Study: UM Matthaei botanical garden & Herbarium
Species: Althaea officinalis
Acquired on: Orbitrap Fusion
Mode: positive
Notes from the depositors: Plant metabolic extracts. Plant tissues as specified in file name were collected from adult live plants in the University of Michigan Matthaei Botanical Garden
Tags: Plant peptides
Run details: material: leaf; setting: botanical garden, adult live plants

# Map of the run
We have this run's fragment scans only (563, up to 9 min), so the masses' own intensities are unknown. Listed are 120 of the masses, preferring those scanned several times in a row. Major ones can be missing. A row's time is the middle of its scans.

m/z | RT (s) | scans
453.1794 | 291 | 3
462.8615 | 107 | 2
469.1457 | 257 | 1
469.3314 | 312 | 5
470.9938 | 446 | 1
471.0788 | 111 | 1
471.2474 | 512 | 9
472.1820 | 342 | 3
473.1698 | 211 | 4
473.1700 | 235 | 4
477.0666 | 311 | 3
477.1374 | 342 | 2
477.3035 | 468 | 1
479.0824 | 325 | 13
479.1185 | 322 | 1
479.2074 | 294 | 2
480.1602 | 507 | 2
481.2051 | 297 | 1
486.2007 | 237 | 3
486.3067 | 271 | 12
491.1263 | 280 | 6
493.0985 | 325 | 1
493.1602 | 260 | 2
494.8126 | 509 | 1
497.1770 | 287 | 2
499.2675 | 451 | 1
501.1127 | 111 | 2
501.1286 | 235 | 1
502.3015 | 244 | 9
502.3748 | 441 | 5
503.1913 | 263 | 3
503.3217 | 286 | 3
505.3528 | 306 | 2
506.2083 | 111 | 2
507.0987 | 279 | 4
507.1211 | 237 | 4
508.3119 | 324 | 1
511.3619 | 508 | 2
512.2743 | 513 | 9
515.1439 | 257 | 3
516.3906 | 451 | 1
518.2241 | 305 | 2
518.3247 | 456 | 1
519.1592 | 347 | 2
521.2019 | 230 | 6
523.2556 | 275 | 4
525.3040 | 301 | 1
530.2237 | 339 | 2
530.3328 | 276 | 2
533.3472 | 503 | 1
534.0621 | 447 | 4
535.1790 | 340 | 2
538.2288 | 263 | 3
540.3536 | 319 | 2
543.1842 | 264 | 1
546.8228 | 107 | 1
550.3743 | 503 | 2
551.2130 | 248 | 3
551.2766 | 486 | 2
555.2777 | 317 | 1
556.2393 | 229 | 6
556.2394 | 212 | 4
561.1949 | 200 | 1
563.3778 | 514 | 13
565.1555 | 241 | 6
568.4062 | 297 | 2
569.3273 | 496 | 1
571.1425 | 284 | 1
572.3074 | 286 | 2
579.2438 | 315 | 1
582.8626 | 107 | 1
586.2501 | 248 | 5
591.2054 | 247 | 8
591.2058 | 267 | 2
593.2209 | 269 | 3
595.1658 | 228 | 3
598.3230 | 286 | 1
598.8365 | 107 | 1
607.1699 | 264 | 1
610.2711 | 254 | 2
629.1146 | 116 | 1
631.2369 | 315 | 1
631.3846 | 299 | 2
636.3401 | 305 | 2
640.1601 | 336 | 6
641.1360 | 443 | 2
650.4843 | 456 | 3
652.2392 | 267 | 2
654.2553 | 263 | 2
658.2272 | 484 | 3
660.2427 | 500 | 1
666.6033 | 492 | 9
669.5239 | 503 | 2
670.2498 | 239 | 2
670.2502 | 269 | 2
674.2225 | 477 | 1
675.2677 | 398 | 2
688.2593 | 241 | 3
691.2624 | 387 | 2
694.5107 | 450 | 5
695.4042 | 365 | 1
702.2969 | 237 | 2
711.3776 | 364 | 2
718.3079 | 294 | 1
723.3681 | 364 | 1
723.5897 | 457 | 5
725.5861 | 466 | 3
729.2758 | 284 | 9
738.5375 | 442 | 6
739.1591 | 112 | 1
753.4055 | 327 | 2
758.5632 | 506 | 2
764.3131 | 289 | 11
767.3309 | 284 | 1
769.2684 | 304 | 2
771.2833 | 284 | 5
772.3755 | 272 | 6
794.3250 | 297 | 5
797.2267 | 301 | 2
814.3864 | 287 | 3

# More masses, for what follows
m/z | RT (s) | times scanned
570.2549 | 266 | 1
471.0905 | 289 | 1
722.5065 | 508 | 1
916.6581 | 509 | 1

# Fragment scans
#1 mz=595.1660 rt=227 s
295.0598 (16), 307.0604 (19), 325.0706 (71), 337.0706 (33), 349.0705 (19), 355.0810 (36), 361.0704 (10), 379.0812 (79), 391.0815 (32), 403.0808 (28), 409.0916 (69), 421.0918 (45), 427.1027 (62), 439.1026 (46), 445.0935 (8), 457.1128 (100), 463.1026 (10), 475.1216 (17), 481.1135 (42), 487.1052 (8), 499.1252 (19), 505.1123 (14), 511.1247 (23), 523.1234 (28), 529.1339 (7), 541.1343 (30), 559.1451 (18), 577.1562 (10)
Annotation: Putatively Vicenin 2 (C27H30O15, [M+H]+): O=c1cc(-c2ccc(O)cc2)oc2c(C3OC(CO)C(O)C(O)C3O)c(O)c(C3OC(CO)C(O)C(O)C3O)c(O)c12 A positional isomer or stereoisomer could give the same spectrum.
Annotated peaks:
295.0598 C17H11O5+
307.0604 C18H11O5+
325.0706 C18H13O6+
337.0706 C19H13O6+
355.0810 C19H15O7+
427.1027 C22H19O9+
445.0935 C25H17O8+
457.1128 C23H21O10+
463.1026 C25H19O9+
481.1135 C25H21O10+
499.1252 C25H23O11+
505.1123 C27H21O10+
511.1247 C26H23O11+
523.1234 C27H23O11+
541.1343 C27H25O12+ (3 H2O lost)
559.1451 C27H27O13+ (2 H2O lost)

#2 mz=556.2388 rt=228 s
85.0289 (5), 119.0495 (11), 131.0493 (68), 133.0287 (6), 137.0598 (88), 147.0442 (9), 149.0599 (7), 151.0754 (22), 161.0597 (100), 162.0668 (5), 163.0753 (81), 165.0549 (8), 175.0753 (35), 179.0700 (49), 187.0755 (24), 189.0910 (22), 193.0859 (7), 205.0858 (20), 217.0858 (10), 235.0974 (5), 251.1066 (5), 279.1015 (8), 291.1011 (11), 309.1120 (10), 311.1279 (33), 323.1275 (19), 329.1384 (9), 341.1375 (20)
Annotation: [M+NH4]+ of C26H34O12; a weak lead is COc1cc(C(OC2OC(CO)C(O)C(O)C2O)C(CO)Oc2ccc(C=CCO)cc2OC)ccc1O or something close to it. Estimated probability 0.53.
Annotated peaks:
85.0289 C4H5O2+
119.0495 C8H7O+
131.0493 C9H7O+
133.0287 C8H5O2+
137.0598 C8H9O2+
147.0442 C9H7O2+
149.0599 C9H9O2+
151.0754 C9H11O2+
161.0597 C10H9O2+
163.0753 C10H11O2+
165.0549 C9H9O3+
175.0753 C11H11O2+
179.0700 C10H11O3+
187.0755 C12H11O2+
189.0910 C12H13O2+
193.0859 C11H13O3+
205.0858 C12H13O3+
217.0858 C13H13O3+
235.0974 C13H15O4+
251.1066 C17H15O2+
279.1015 C18H15O3+
291.1011 C19H15O3+
329.1384 C19H21O5+

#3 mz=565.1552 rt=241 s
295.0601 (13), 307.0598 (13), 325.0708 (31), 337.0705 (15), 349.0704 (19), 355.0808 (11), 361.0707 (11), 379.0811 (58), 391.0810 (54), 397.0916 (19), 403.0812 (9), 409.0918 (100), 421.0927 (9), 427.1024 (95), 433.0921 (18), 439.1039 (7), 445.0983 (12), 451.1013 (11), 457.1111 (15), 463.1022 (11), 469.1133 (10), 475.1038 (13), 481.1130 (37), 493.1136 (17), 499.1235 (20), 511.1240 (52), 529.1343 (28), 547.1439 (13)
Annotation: [M+H]+, C26H28O14, O=c1cc(-c2ccc(O)cc2)oc2c(C3OC(CO)C(O)C(O)C3O)c(O)c(C3OCC(O)C(O)C3O)c(O)c12, Isoschaftoside [level 2] Ambiguous: Schaftoside (O=c1cc(-c2ccc(O)cc2)oc2c(C3OCC(O)C(O)C3O)c(O)c(C3OC(CO)C(O)C(O)C3O)c(O)c12) fits too.
Annotated peaks:
295.0601 C17H11O5+
307.0598 C18H11O5+
325.0708 C18H13O6+
337.0705 C19H13O6+
355.0808 C19H15O7+
397.0916 C21H17O8+
403.0812 C23H15O7+
421.0927 C23H17O8+
427.1024 C22H19O9+
433.0921 C24H17O8+
439.1039 C23H19O9+
445.0983 C18H21O13+
451.1013 C24H19O9+
457.1111 C23H21O10+
463.1022 C25H19O9+
469.1133 C24H21O10+
475.1038 C26H19O9+
481.1130 C25H21O10+
493.1136 C26H21O10+
499.1235 C25H23O11+
511.1240 C26H23O11+ (3 H2O lost)
529.1343 C26H25O12+ (2 H2O lost)

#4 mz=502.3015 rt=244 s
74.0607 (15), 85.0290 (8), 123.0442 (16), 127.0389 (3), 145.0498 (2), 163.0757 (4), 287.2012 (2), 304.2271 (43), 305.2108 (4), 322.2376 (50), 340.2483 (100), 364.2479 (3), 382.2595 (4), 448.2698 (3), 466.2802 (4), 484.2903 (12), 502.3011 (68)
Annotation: C25H44NO9+; most likely C25H43NO9 as [M+H]+. No structure assigned. Estimated probability 0.98. Class: Fatty Acyls.
Annotated peaks:
74.0607 C3H8NO+
85.0290 C4H5O2+
123.0442 C7H7O2+
304.2271 C19H30NO2+
322.2376 C19H32NO3+
340.2483 C19H34NO4+
382.2595 C21H36NO5+
466.2802 C25H40NO7+ (2 H2O lost)
484.2903 C25H42NO8+ (H2O lost)
502.3011 C25H44NO9+ (precursor)

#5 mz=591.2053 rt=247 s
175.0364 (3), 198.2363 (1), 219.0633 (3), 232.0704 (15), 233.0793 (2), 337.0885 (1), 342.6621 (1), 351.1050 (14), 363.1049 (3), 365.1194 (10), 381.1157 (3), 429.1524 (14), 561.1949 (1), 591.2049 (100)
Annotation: [M+Na]+ of C27H36O13; a weak lead is Citrusin B, COc1cc(C(O)C(CO)Oc2c(OC)cc(C=CCO)cc2OC)ccc1OC1OC(CO)C(O)C(O)C1O or something close to it. Estimated probability 0.61.
Annotated peaks:
175.0364 C8H8NaO3+
219.0633 C10H12NaO4+
232.0704 C11H13NaO4+•
233.0793 C11H14NaO4+
337.0885 C14H18NaO8+
351.1050 C15H20NaO8+
363.1049 C16H20NaO8+
365.1194 C16H22NaO8+
381.1157 C16H22NaO9+
429.1524 C21H26NaO8+
561.1949 C26H34NaO12+ (CH2O lost)
591.2049 C27H36NaO13+ (precursor)

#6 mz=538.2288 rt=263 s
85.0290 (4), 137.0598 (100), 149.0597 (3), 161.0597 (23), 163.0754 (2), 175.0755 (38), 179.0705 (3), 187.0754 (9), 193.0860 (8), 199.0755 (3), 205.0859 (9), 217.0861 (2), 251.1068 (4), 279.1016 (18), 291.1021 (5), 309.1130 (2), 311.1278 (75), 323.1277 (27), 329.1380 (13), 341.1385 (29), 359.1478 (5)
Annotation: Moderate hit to Dehydrodiconiferyl alcohol 4-O-beta-D-glucopyranoside, COc1cc(C2Oc3c(OC)cc(C=CCO)cc3C2CO)ccc1OC1OC(CO)C(O)C(O)C1O; C26H32O11 as [M+NH4]+. The formula is firmer than the structure.
Annotated peaks:
85.0290 C4H5O2+
137.0598 C8H9O2+
149.0597 C9H9O2+
161.0597 C10H9O2+
175.0755 C11H11O2+
187.0754 C12H11O2+
193.0860 C11H13O3+
199.0755 C13H11O2+
205.0859 C12H13O3+
217.0861 C13H13O3+
251.1068 C17H15O2+
279.1016 C18H15O3+
291.1021 C19H15O3+
311.1278 C19H19O4+
329.1380 C19H21O5+
341.1385 C20H21O5+
359.1478 C20H23O6+

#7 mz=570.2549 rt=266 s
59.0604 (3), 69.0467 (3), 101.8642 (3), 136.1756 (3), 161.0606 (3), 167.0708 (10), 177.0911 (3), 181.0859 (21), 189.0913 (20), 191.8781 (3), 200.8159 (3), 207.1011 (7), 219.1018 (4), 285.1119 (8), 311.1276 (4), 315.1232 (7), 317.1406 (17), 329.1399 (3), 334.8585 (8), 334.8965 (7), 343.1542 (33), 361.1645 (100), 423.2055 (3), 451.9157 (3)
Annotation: [M+NH4]+ of C27H36O12; a weak lead is COc1cc(C2Oc3c(OC)cc(CCCO)cc3C2COC2OC(CO)C(O)C(O)C2O)cc(OC)c1O or something close to it. Estimated probability 0.52. Class: 2-arylbenzofuran flavonoids.
Annotated peaks:
167.0708 C9H11O3+
181.0859 C10H13O3+
189.0913 C12H13O2+
207.1011 C12H15O3+
285.1119 C17H17O4+
311.1276 C19H19O4+
315.1232 C18H19O5+
343.1542 C20H23O5+
361.1645 C20H25O6+

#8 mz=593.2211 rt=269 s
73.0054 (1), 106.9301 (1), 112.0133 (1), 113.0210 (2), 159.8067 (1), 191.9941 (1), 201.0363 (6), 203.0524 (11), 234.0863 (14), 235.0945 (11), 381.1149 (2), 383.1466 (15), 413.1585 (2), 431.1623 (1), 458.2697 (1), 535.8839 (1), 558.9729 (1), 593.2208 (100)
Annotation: [M+Na]+ of C27H38O13; a weak lead is Rourinoside, COc1cc(C(OC2OC(CO)C(O)C(O)C2O)C(CO)Oc2c(OC)cc(CCCO)cc2OC)ccc1O or something close to it. Estimated probability 0.52. Class: Lignan glycosides.
Possible structures for C27H38O13 [M+Na]+ (probability):
Rourinoside, COc1cc(C(OC2OC(CO)C(O)C(O)C2O)C(CO)Oc2c(OC)cc(CCCO)cc2OC)ccc1O, p=42%
other, p=58%
Annotated peaks:
113.0210 C3H6NaO3+
201.0363 C6H10NaO6+
203.0524 C6H12NaO6+
234.0863 C11H15NaO4+•
235.0945 C11H16NaO4+
381.1149 C16H22NaO9+
383.1466 C20H24NaO6+
413.1585 C21H26NaO7+
593.2208 C27H38NaO13+ (precursor)

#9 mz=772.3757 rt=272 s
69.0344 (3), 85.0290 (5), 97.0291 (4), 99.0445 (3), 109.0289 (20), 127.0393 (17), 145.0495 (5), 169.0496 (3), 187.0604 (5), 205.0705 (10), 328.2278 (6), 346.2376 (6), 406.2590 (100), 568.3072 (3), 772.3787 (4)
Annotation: C37H58NO16+; most likely C37H57NO16 as [M+H]+. No structure assigned. Estimated probability 0.92.
Annotated peaks:
85.0290 C4H5O2+
97.0291 C5H5O2+
109.0289 C6H5O2+
127.0393 C6H7O3+
145.0495 C6H9O4+
187.0604 C8H11O5+
205.0705 C8H13O6+
328.2278 C21H30NO2+
346.2376 C21H32NO3+
406.2590 C23H36NO5+
772.3787 C37H58NO16+ (precursor)

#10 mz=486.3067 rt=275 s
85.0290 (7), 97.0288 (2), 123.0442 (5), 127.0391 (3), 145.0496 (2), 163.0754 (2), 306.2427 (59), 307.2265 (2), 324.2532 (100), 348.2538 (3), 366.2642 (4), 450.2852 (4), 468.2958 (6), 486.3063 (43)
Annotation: C25H44NO8+; most likely C25H43NO8 as [M+H]+. No structure assigned. Estimated probability 0.99.
Annotated peaks:
85.0290 C4H5O2+
123.0442 C7H7O2+
306.2427 C19H32NO2+
324.2532 C19H34NO3+
450.2852 C25H40NO6+ (2 H2O lost)
468.2958 C25H42NO7+ (H2O lost)
486.3063 C25H44NO8+ (precursor)

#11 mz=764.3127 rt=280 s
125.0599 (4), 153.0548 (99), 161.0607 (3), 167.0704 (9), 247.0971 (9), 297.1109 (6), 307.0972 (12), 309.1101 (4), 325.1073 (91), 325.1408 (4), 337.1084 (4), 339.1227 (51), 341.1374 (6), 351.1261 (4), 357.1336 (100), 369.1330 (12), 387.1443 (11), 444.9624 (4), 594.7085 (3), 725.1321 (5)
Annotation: C37H50NO16+; most likely C37H46O16 as [M+NH4]+. No structure assigned. Estimated probability 0.98. Class: 2-arylbenzofuran flavonoids.
Possible structures for C37H46O16 [M+NH4]+ (probability):
COc1cc(C(O)C(CO)Oc2c(OC)cc(C3Oc4c(OC)cc(C=CCO)cc4C3COC3OC(CO)C(O)C(O)C3O)cc2OC)ccc1O, p=13%
COc1cc(C(O)C(CO)Oc2c(OC)cc(C3Oc4c(OC)cc(C=CCO)cc4C3CO)cc2OC)ccc1OC1OC(CO)C(O)C(O)C1O (in silico), p=3%
other, p=84%
Annotated peaks:
125.0599 C7H9O2+
153.0548 C8H9O3+
167.0704 C9H11O3+
247.0971 C14H15O4+
297.1109 C18H17O4+
307.0972 C19H15O4+
325.1073 C19H17O5+
337.1084 C20H17O5+
339.1227 C20H19O5+
341.1374 C20H21O5+
357.1336 C20H21O6+
369.1330 C21H21O6+
387.1443 C21H23O7+

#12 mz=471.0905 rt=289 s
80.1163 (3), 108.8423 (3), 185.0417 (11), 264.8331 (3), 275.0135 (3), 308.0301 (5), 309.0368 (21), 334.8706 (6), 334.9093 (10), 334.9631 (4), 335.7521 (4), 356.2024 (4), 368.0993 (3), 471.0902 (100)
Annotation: [M+Na]+ of C21H20O11; a weak lead is Kaempferol-3-O-glucoside, O=c1c(OC2OC(CO)C(O)C(O)C2O)c(-c2ccc(O)cc2)oc2cc(O)cc(O)c12 or something close to it.

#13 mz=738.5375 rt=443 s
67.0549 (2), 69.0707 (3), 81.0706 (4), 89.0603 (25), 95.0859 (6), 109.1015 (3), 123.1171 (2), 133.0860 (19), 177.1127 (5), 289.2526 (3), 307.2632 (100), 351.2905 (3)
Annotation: Likely CCCCCC=CCC=CCCCCCCCC(=O)OCCOCCOCCOCCOCCOCCOCCOCCOCCOCCO or a close isomer (C38H72O12, [M+NH4]+). Estimated probability 0.70. Class: Fatty Acyls.
Annotated peaks:
81.0706 C6H9+
89.0603 C4H9O2+
95.0859 C7H11+
133.0860 C6H13O3+
177.1127 C8H17O4+
307.2632 C20H35O2+

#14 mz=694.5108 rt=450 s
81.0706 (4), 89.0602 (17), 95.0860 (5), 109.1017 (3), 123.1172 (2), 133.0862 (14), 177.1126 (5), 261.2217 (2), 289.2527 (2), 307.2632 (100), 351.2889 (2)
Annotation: C36H72NO11+; most likely C36H68O11 as [M+NH4]+. No structure assigned. Estimated probability 0.93.
Possible structures for C36H68O11 [M+NH4]+ (probability):
CCCCCC=CCC=CCCCCCCCC(=O)OCCOCCOCCOCCOCCOCCOCCOCCOCCO (in silico), p=22%
other, p=78%
Annotated peaks:
81.0706 C6H9+
89.0602 C4H9O2+
95.0860 C7H11+
133.0862 C6H13O3+
177.1126 C8H17O4+
307.2632 C20H35O2+

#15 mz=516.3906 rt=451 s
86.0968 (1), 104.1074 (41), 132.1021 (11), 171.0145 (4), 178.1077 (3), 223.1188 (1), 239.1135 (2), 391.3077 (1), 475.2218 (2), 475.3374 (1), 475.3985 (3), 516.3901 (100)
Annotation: [M+H]+ of C28H53NO7; a weak lead is LDGCC 18:1, CCCCCCCCC=CCCCCCCCC(=O)OCC(O)COC(OCC[N+](C)(C)C)C(=O)[O-] or something close to it. This scan alone may not settle the call. Estimated probability 0.58.
Annotated peaks:
104.1074 C5H14NO+
132.1021 C6H14NO2+
178.1077 C7H16NO4+
239.1135 C9H19O7+
516.3901 C28H54NO7+ (precursor)

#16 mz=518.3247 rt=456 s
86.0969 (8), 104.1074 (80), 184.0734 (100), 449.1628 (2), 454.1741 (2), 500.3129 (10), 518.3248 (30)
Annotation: Fragments are those of a lysophosphatidylcholine. Mass fits LPC 18:3, C26H48NO7P, as [M+H]+.
Annotated peaks:
86.0969 C5H12N+
104.1074 C5H14NO+
184.0734 C5H15NO4P+
500.3129 C26H47NO6P+ (H2O lost)
518.3248 C26H49NO7P+ (precursor)

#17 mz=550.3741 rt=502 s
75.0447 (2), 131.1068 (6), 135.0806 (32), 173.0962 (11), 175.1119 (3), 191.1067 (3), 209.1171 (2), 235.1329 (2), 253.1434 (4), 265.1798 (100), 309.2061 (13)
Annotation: [M+NH4]+ of C31H48O7; best candidate, uncertain: CCCCOCCOCC(O)COc1ccc(C(C)(C)c2ccc(OCC(O)COCCCC)cc2)cc1. Estimated probability 0.65. Class: Benzene and substituted derivatives.
Possible structures for C31H48O7 [M+NH4]+ (probability):
CCCCOCCOCC(O)COc1ccc(C(C)(C)c2ccc(OCC(O)COCCCC)cc2)cc1, p=65%
CC(C)COCCOCC(O)COc1ccc(C(C)(C)c2ccc(OCC(O)COCC(C)C)cc2)cc1 (in silico), p=3%
other, p=32%
Annotated peaks:
131.1068 C7H15O2+
135.0806 C9H11O+
173.0962 C12H13O+
265.1798 C16H25O3+
309.2061 C18H29O4+

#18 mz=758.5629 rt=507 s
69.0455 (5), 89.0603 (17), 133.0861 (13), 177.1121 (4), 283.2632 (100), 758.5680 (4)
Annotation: Likely CCCCCCCCCCCCCCCC(=O)OCCOCCOCCOCCOCCOCCOCCOCCOCCOCCOCCO or a close isomer (C38H76O13, [M+NH4]+). Estimated probability 0.71. Class: Fatty Acyls.
Annotated peaks:
89.0603 C4H9O2+
133.0861 C6H13O3+
177.1121 C8H17O4+
283.2632 C18H35O2+
758.5680 C38H80NO13+ (precursor)

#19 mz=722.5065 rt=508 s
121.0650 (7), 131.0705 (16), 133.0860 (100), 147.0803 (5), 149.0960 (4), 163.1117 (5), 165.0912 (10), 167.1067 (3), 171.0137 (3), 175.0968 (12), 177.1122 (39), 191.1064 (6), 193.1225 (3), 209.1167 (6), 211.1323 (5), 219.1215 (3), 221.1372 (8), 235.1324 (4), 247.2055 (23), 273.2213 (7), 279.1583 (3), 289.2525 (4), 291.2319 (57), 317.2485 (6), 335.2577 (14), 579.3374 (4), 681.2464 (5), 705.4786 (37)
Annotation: [M+NH4]+ of C37H68O12; a weak lead is CCCCCCCCCc1ccc(OCCOCCOCCOCCOCCOCCOCCOCCOCCOCCOCCO)cc1 or something close to it. Estimated probability 0.52. Class: Phenol ethers.
Possible structures for C37H68O12 [M+NH4]+ (probability):
CCCCCCCCCc1ccc(OCCOCCOCCOCCOCCOCCOCCOCCOCCOCCOCCO)cc1, p=39%
CCCCCCC(C)(C)c1ccc(OCCOCCOCCOCCOCCOCCOCCOCCOCCOCCOCCO)cc1, p=5%
CCC(C)CCC(CC)c1ccc(OCCOCCOCCOCCOCCOCCOCCOCCOCCOCCOCCO)cc1, p=5%
CCCCCC(C)(CC)c1ccc(OCCOCCOCCOCCOCCOCCOCCOCCOCCOCCOCCO)cc1, p=4%
other, p=47%
Annotated peaks:
121.0650 C8H9O+
131.0705 C6H11O3+
133.0860 C6H13O3+
147.0803 C10H11O+
163.1117 C11H15O+
165.0912 C10H13O2+
175.0968 C8H15O4+
177.1122 C8H17O4+
191.1064 C12H15O2+
209.1167 C12H17O3+
211.1323 C12H19O3+
235.1324 C14H19O3+
247.2055 C17H27O+
273.2213 C19H29O+
291.2319 C19H31O2+
317.2485 C21H33O2+
335.2577 C21H35O3+
579.3374 C28H51O12+
705.4786 C37H69O12+ (NH3 lost)

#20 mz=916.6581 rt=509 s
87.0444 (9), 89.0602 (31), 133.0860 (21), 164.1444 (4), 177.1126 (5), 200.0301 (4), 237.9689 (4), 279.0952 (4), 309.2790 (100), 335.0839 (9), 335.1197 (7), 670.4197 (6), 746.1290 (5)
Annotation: Likely CCCCCCCCC=CCCCCCCCC(=O)OCCOCCOCCOCCOCCOCCOCCOCCOCCOCCOCCOCCOCCOCCO or a close isomer (C46H90O16, [M+NH4]+). Estimated probability 0.73.
Annotated peaks:
87.0444 C4H7O2+
89.0602 C4H9O2+
133.0860 C6H13O3+
177.1126 C8H17O4+
309.2790 C20H37O2+
335.0839 C9H19O13+
335.1197 C10H23O12+

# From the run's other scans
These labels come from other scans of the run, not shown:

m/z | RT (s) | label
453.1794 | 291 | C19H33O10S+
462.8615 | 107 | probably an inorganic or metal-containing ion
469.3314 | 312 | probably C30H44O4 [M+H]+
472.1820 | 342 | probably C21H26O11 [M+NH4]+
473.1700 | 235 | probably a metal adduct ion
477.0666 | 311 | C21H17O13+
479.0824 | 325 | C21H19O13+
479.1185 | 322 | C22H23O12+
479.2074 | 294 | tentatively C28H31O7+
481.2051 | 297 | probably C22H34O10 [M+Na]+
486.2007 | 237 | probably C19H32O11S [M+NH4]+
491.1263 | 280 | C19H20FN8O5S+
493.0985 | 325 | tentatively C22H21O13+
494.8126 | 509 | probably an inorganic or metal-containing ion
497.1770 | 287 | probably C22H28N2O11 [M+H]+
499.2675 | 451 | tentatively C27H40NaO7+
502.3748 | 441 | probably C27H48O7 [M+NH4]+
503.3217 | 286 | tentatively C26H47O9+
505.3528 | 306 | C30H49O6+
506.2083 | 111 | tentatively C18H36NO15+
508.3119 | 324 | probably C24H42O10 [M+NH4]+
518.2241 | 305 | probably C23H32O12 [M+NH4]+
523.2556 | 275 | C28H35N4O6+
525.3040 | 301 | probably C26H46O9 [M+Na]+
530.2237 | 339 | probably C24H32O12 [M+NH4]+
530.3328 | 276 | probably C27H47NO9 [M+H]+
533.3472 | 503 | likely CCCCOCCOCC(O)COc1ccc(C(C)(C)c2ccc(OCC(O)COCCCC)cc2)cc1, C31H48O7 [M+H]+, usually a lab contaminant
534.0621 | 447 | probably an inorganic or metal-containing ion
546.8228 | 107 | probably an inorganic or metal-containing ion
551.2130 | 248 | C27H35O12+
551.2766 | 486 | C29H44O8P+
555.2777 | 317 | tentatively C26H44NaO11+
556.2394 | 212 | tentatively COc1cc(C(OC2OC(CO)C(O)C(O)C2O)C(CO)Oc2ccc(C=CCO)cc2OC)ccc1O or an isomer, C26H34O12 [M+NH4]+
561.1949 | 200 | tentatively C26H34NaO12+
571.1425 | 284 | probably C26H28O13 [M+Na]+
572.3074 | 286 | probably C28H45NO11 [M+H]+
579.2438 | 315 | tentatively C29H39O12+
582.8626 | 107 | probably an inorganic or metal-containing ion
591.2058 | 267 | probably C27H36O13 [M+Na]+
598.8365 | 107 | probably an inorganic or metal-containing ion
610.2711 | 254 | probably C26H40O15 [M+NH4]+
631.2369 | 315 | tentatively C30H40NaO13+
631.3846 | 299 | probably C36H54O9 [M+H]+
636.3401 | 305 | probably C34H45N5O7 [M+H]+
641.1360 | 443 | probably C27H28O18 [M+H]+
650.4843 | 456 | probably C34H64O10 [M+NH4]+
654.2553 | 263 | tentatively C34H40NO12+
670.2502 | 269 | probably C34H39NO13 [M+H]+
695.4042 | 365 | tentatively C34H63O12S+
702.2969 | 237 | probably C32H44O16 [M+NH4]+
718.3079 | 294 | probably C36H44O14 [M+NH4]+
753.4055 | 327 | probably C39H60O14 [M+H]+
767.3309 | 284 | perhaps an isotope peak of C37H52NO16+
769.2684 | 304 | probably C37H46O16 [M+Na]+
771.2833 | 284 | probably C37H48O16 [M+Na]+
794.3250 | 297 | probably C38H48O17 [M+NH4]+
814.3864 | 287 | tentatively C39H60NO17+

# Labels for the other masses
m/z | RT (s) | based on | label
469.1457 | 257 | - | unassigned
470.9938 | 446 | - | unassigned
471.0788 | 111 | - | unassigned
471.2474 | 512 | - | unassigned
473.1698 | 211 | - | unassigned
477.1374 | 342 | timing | probably [M+Na]+ of the molecule that gives 472.1820 (C21H26O11)
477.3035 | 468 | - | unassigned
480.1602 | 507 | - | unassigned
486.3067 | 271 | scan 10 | probably C25H43NO8 [M+H]+
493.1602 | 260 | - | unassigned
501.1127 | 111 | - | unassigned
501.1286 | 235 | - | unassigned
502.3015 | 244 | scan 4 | probably C25H43NO9 [M+H]+
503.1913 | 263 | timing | probably [M+H-H2O]+ of the molecule that gives 538.2288 (C26H32O11)
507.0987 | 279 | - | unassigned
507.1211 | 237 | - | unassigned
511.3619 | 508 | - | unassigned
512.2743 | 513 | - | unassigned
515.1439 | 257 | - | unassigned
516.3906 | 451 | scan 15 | tentatively LDGCC 18:1 or an isomer, C28H53NO7 [M+H]+
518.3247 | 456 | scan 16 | LPC 18:3, C26H48NO7P [M+H]+
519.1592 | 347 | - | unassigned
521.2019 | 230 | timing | probably [M+H-H2O]+ of the molecule that gives 556.2393 (C26H34O12)
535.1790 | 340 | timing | probably [M+Na]+ of the molecule that gives 530.2237 (C24H32O12)
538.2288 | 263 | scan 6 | tentatively Dehydrodiconiferyl alcohol 4-O-beta-D-glucopyranoside or an isomer, C26H32O11 [M+NH4]+
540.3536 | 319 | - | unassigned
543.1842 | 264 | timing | probably [M+Na]+ of the molecule that gives 538.2288 (C26H32O11)
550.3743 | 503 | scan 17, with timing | probably [M+NH4]+ of the molecule that gives 533.3472 (C31H48O7), usually a lab contaminant
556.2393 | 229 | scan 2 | tentatively COc1cc(C(OC2OC(CO)C(O)C(O)C2O)C(CO)Oc2ccc(C=CCO)cc2OC)ccc1O or an isomer, C26H34O12 [M+NH4]+
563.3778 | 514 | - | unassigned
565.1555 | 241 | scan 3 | putatively Isoschaftoside or an isomer, C26H28O14 [M+H]+
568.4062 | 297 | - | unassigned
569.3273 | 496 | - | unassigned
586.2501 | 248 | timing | probably [M+NH4]+ of the molecule that gives 591.2054 (tentatively Citrusin B or an isomer)
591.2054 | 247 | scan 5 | tentatively Citrusin B or an isomer, C27H36O13 [M+Na]+
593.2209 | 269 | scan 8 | tentatively Rourinoside or an isomer, C27H38O13 [M+Na]+
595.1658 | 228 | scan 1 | putatively Vicenin 2, C27H30O15 [M+H]+
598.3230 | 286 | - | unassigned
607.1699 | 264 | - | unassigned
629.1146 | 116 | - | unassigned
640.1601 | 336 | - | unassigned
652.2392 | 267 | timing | probably [M+H-H2O]+ of the molecule that gives 670.2502 (C34H39NO13)
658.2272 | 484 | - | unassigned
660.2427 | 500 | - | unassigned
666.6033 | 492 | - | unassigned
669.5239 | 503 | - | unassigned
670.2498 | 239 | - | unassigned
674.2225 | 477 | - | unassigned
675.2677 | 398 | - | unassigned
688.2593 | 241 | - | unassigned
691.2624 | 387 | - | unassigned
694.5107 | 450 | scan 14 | probably C36H68O11 [M+NH4]+
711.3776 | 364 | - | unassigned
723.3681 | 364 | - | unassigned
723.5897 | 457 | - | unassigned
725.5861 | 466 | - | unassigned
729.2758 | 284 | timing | probably [M+H-H2O]+ of the molecule that gives 764.3131 (C37H46O16)
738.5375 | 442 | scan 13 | likely CCCCCC=CCC=CCCCCCCCC(=O)OCCOCCOCCOCCOCCOCCOCCOCCOCCOCCO or an isomer, C38H72O12 [M+NH4]+, usually a lab contaminant
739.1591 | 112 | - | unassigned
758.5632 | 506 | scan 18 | likely CCCCCCCCCCCCCCCC(=O)OCCOCCOCCOCCOCCOCCOCCOCCOCCOCCOCCO or an isomer, C38H76O13 [M+NH4]+, usually a lab contaminant
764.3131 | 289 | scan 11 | probably C37H46O16 [M+NH4]+
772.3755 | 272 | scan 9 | probably C37H57NO16 [M+H]+
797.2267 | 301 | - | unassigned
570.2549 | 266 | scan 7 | tentatively COc1cc(C2Oc3c(OC)cc(CCCO)cc3C2COC2OC(CO)C(O)C(O)C2O)cc(OC)c1O or an isomer, C27H36O12 [M+NH4]+
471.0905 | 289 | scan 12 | tentatively Kaempferol-3-O-glucoside or an isomer, C21H20O11 [M+Na]+
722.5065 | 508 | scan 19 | tentatively CCCCCCCCCc1ccc(OCCOCCOCCOCCOCCOCCOCCOCCOCCOCCOCCO)cc1 or an isomer, C37H68O12 [M+NH4]+, usually a lab contaminant
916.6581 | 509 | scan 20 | likely CCCCCCCCC=CCCCCCCCC(=O)OCCOCCOCCOCCOCCOCCOCCOCCOCCOCCOCCOCCOCCOCCO or an isomer, C46H90O16 [M+NH4]+, usually a lab contaminant

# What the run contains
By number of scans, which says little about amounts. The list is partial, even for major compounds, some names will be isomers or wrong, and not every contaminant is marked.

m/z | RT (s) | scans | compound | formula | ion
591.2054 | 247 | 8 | tentatively Citrusin B or an isomer | C27H36O13 | [M+Na]+
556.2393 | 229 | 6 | tentatively COc1cc(C(OC2OC(CO)C(O)C(O)C2O)C(CO)Oc2ccc(C=CCO)cc2OC)ccc1O or an isomer | C26H34O12 | [M+NH4]+
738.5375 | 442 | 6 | likely CCCCCC=CCC=CCCCCCCCC(=O)OCCOCCOCCOCCOCCOCCOCCOCCOCCOCCO or an isomer, usually a lab contaminant | C38H72O12 | [M+NH4]+
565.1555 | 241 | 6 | putatively Isoschaftoside or an isomer | C26H28O14 | [M+H]+
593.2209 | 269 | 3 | tentatively Rourinoside or an isomer | C27H38O13 | [M+Na]+
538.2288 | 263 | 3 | tentatively Dehydrodiconiferyl alcohol 4-O-beta-D-glucopyranoside or an isomer | C26H32O11 | [M+NH4]+
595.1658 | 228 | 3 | putatively Vicenin 2 | C27H30O15 | [M+H]+
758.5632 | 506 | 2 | likely CCCCCCCCCCCCCCCC(=O)OCCOCCOCCOCCOCCOCCOCCOCCOCCOCCOCCO or an isomer, usually a lab contaminant | C38H76O13 | [M+NH4]+
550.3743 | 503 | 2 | likely CCCCOCCOCC(O)COc1ccc(C(C)(C)c2ccc(OCC(O)COCCCC)cc2)cc1, usually a lab contaminant | C31H48O7 | probably [M+NH4]+
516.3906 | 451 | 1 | tentatively LDGCC 18:1 or an isomer | C28H53NO7 | [M+H]+
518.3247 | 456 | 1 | LPC 18:3 | C26H48NO7P | [M+H]+
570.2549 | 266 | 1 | tentatively COc1cc(C2Oc3c(OC)cc(CCCO)cc3C2COC2OC(CO)C(O)C(O)C2O)cc(OC)c1O or an isomer | C27H36O12 | [M+NH4]+
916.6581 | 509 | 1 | likely CCCCCCCCC=CCCCCCCCC(=O)OCCOCCOCCOCCOCCOCCOCCOCCOCCOCCOCCOCCOCCOCCO or an isomer, usually a lab contaminant | C46H90O16 | [M+NH4]+
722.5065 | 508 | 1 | tentatively CCCCCCCCCc1ccc(OCCOCCOCCOCCOCCOCCOCCOCCOCCOCCOCCO)cc1 or an isomer, usually a lab contaminant | C37H68O12 | [M+NH4]+
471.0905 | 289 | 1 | tentatively Kaempferol-3-O-glucoside or an isomer | C21H20O11 | [M+Na]+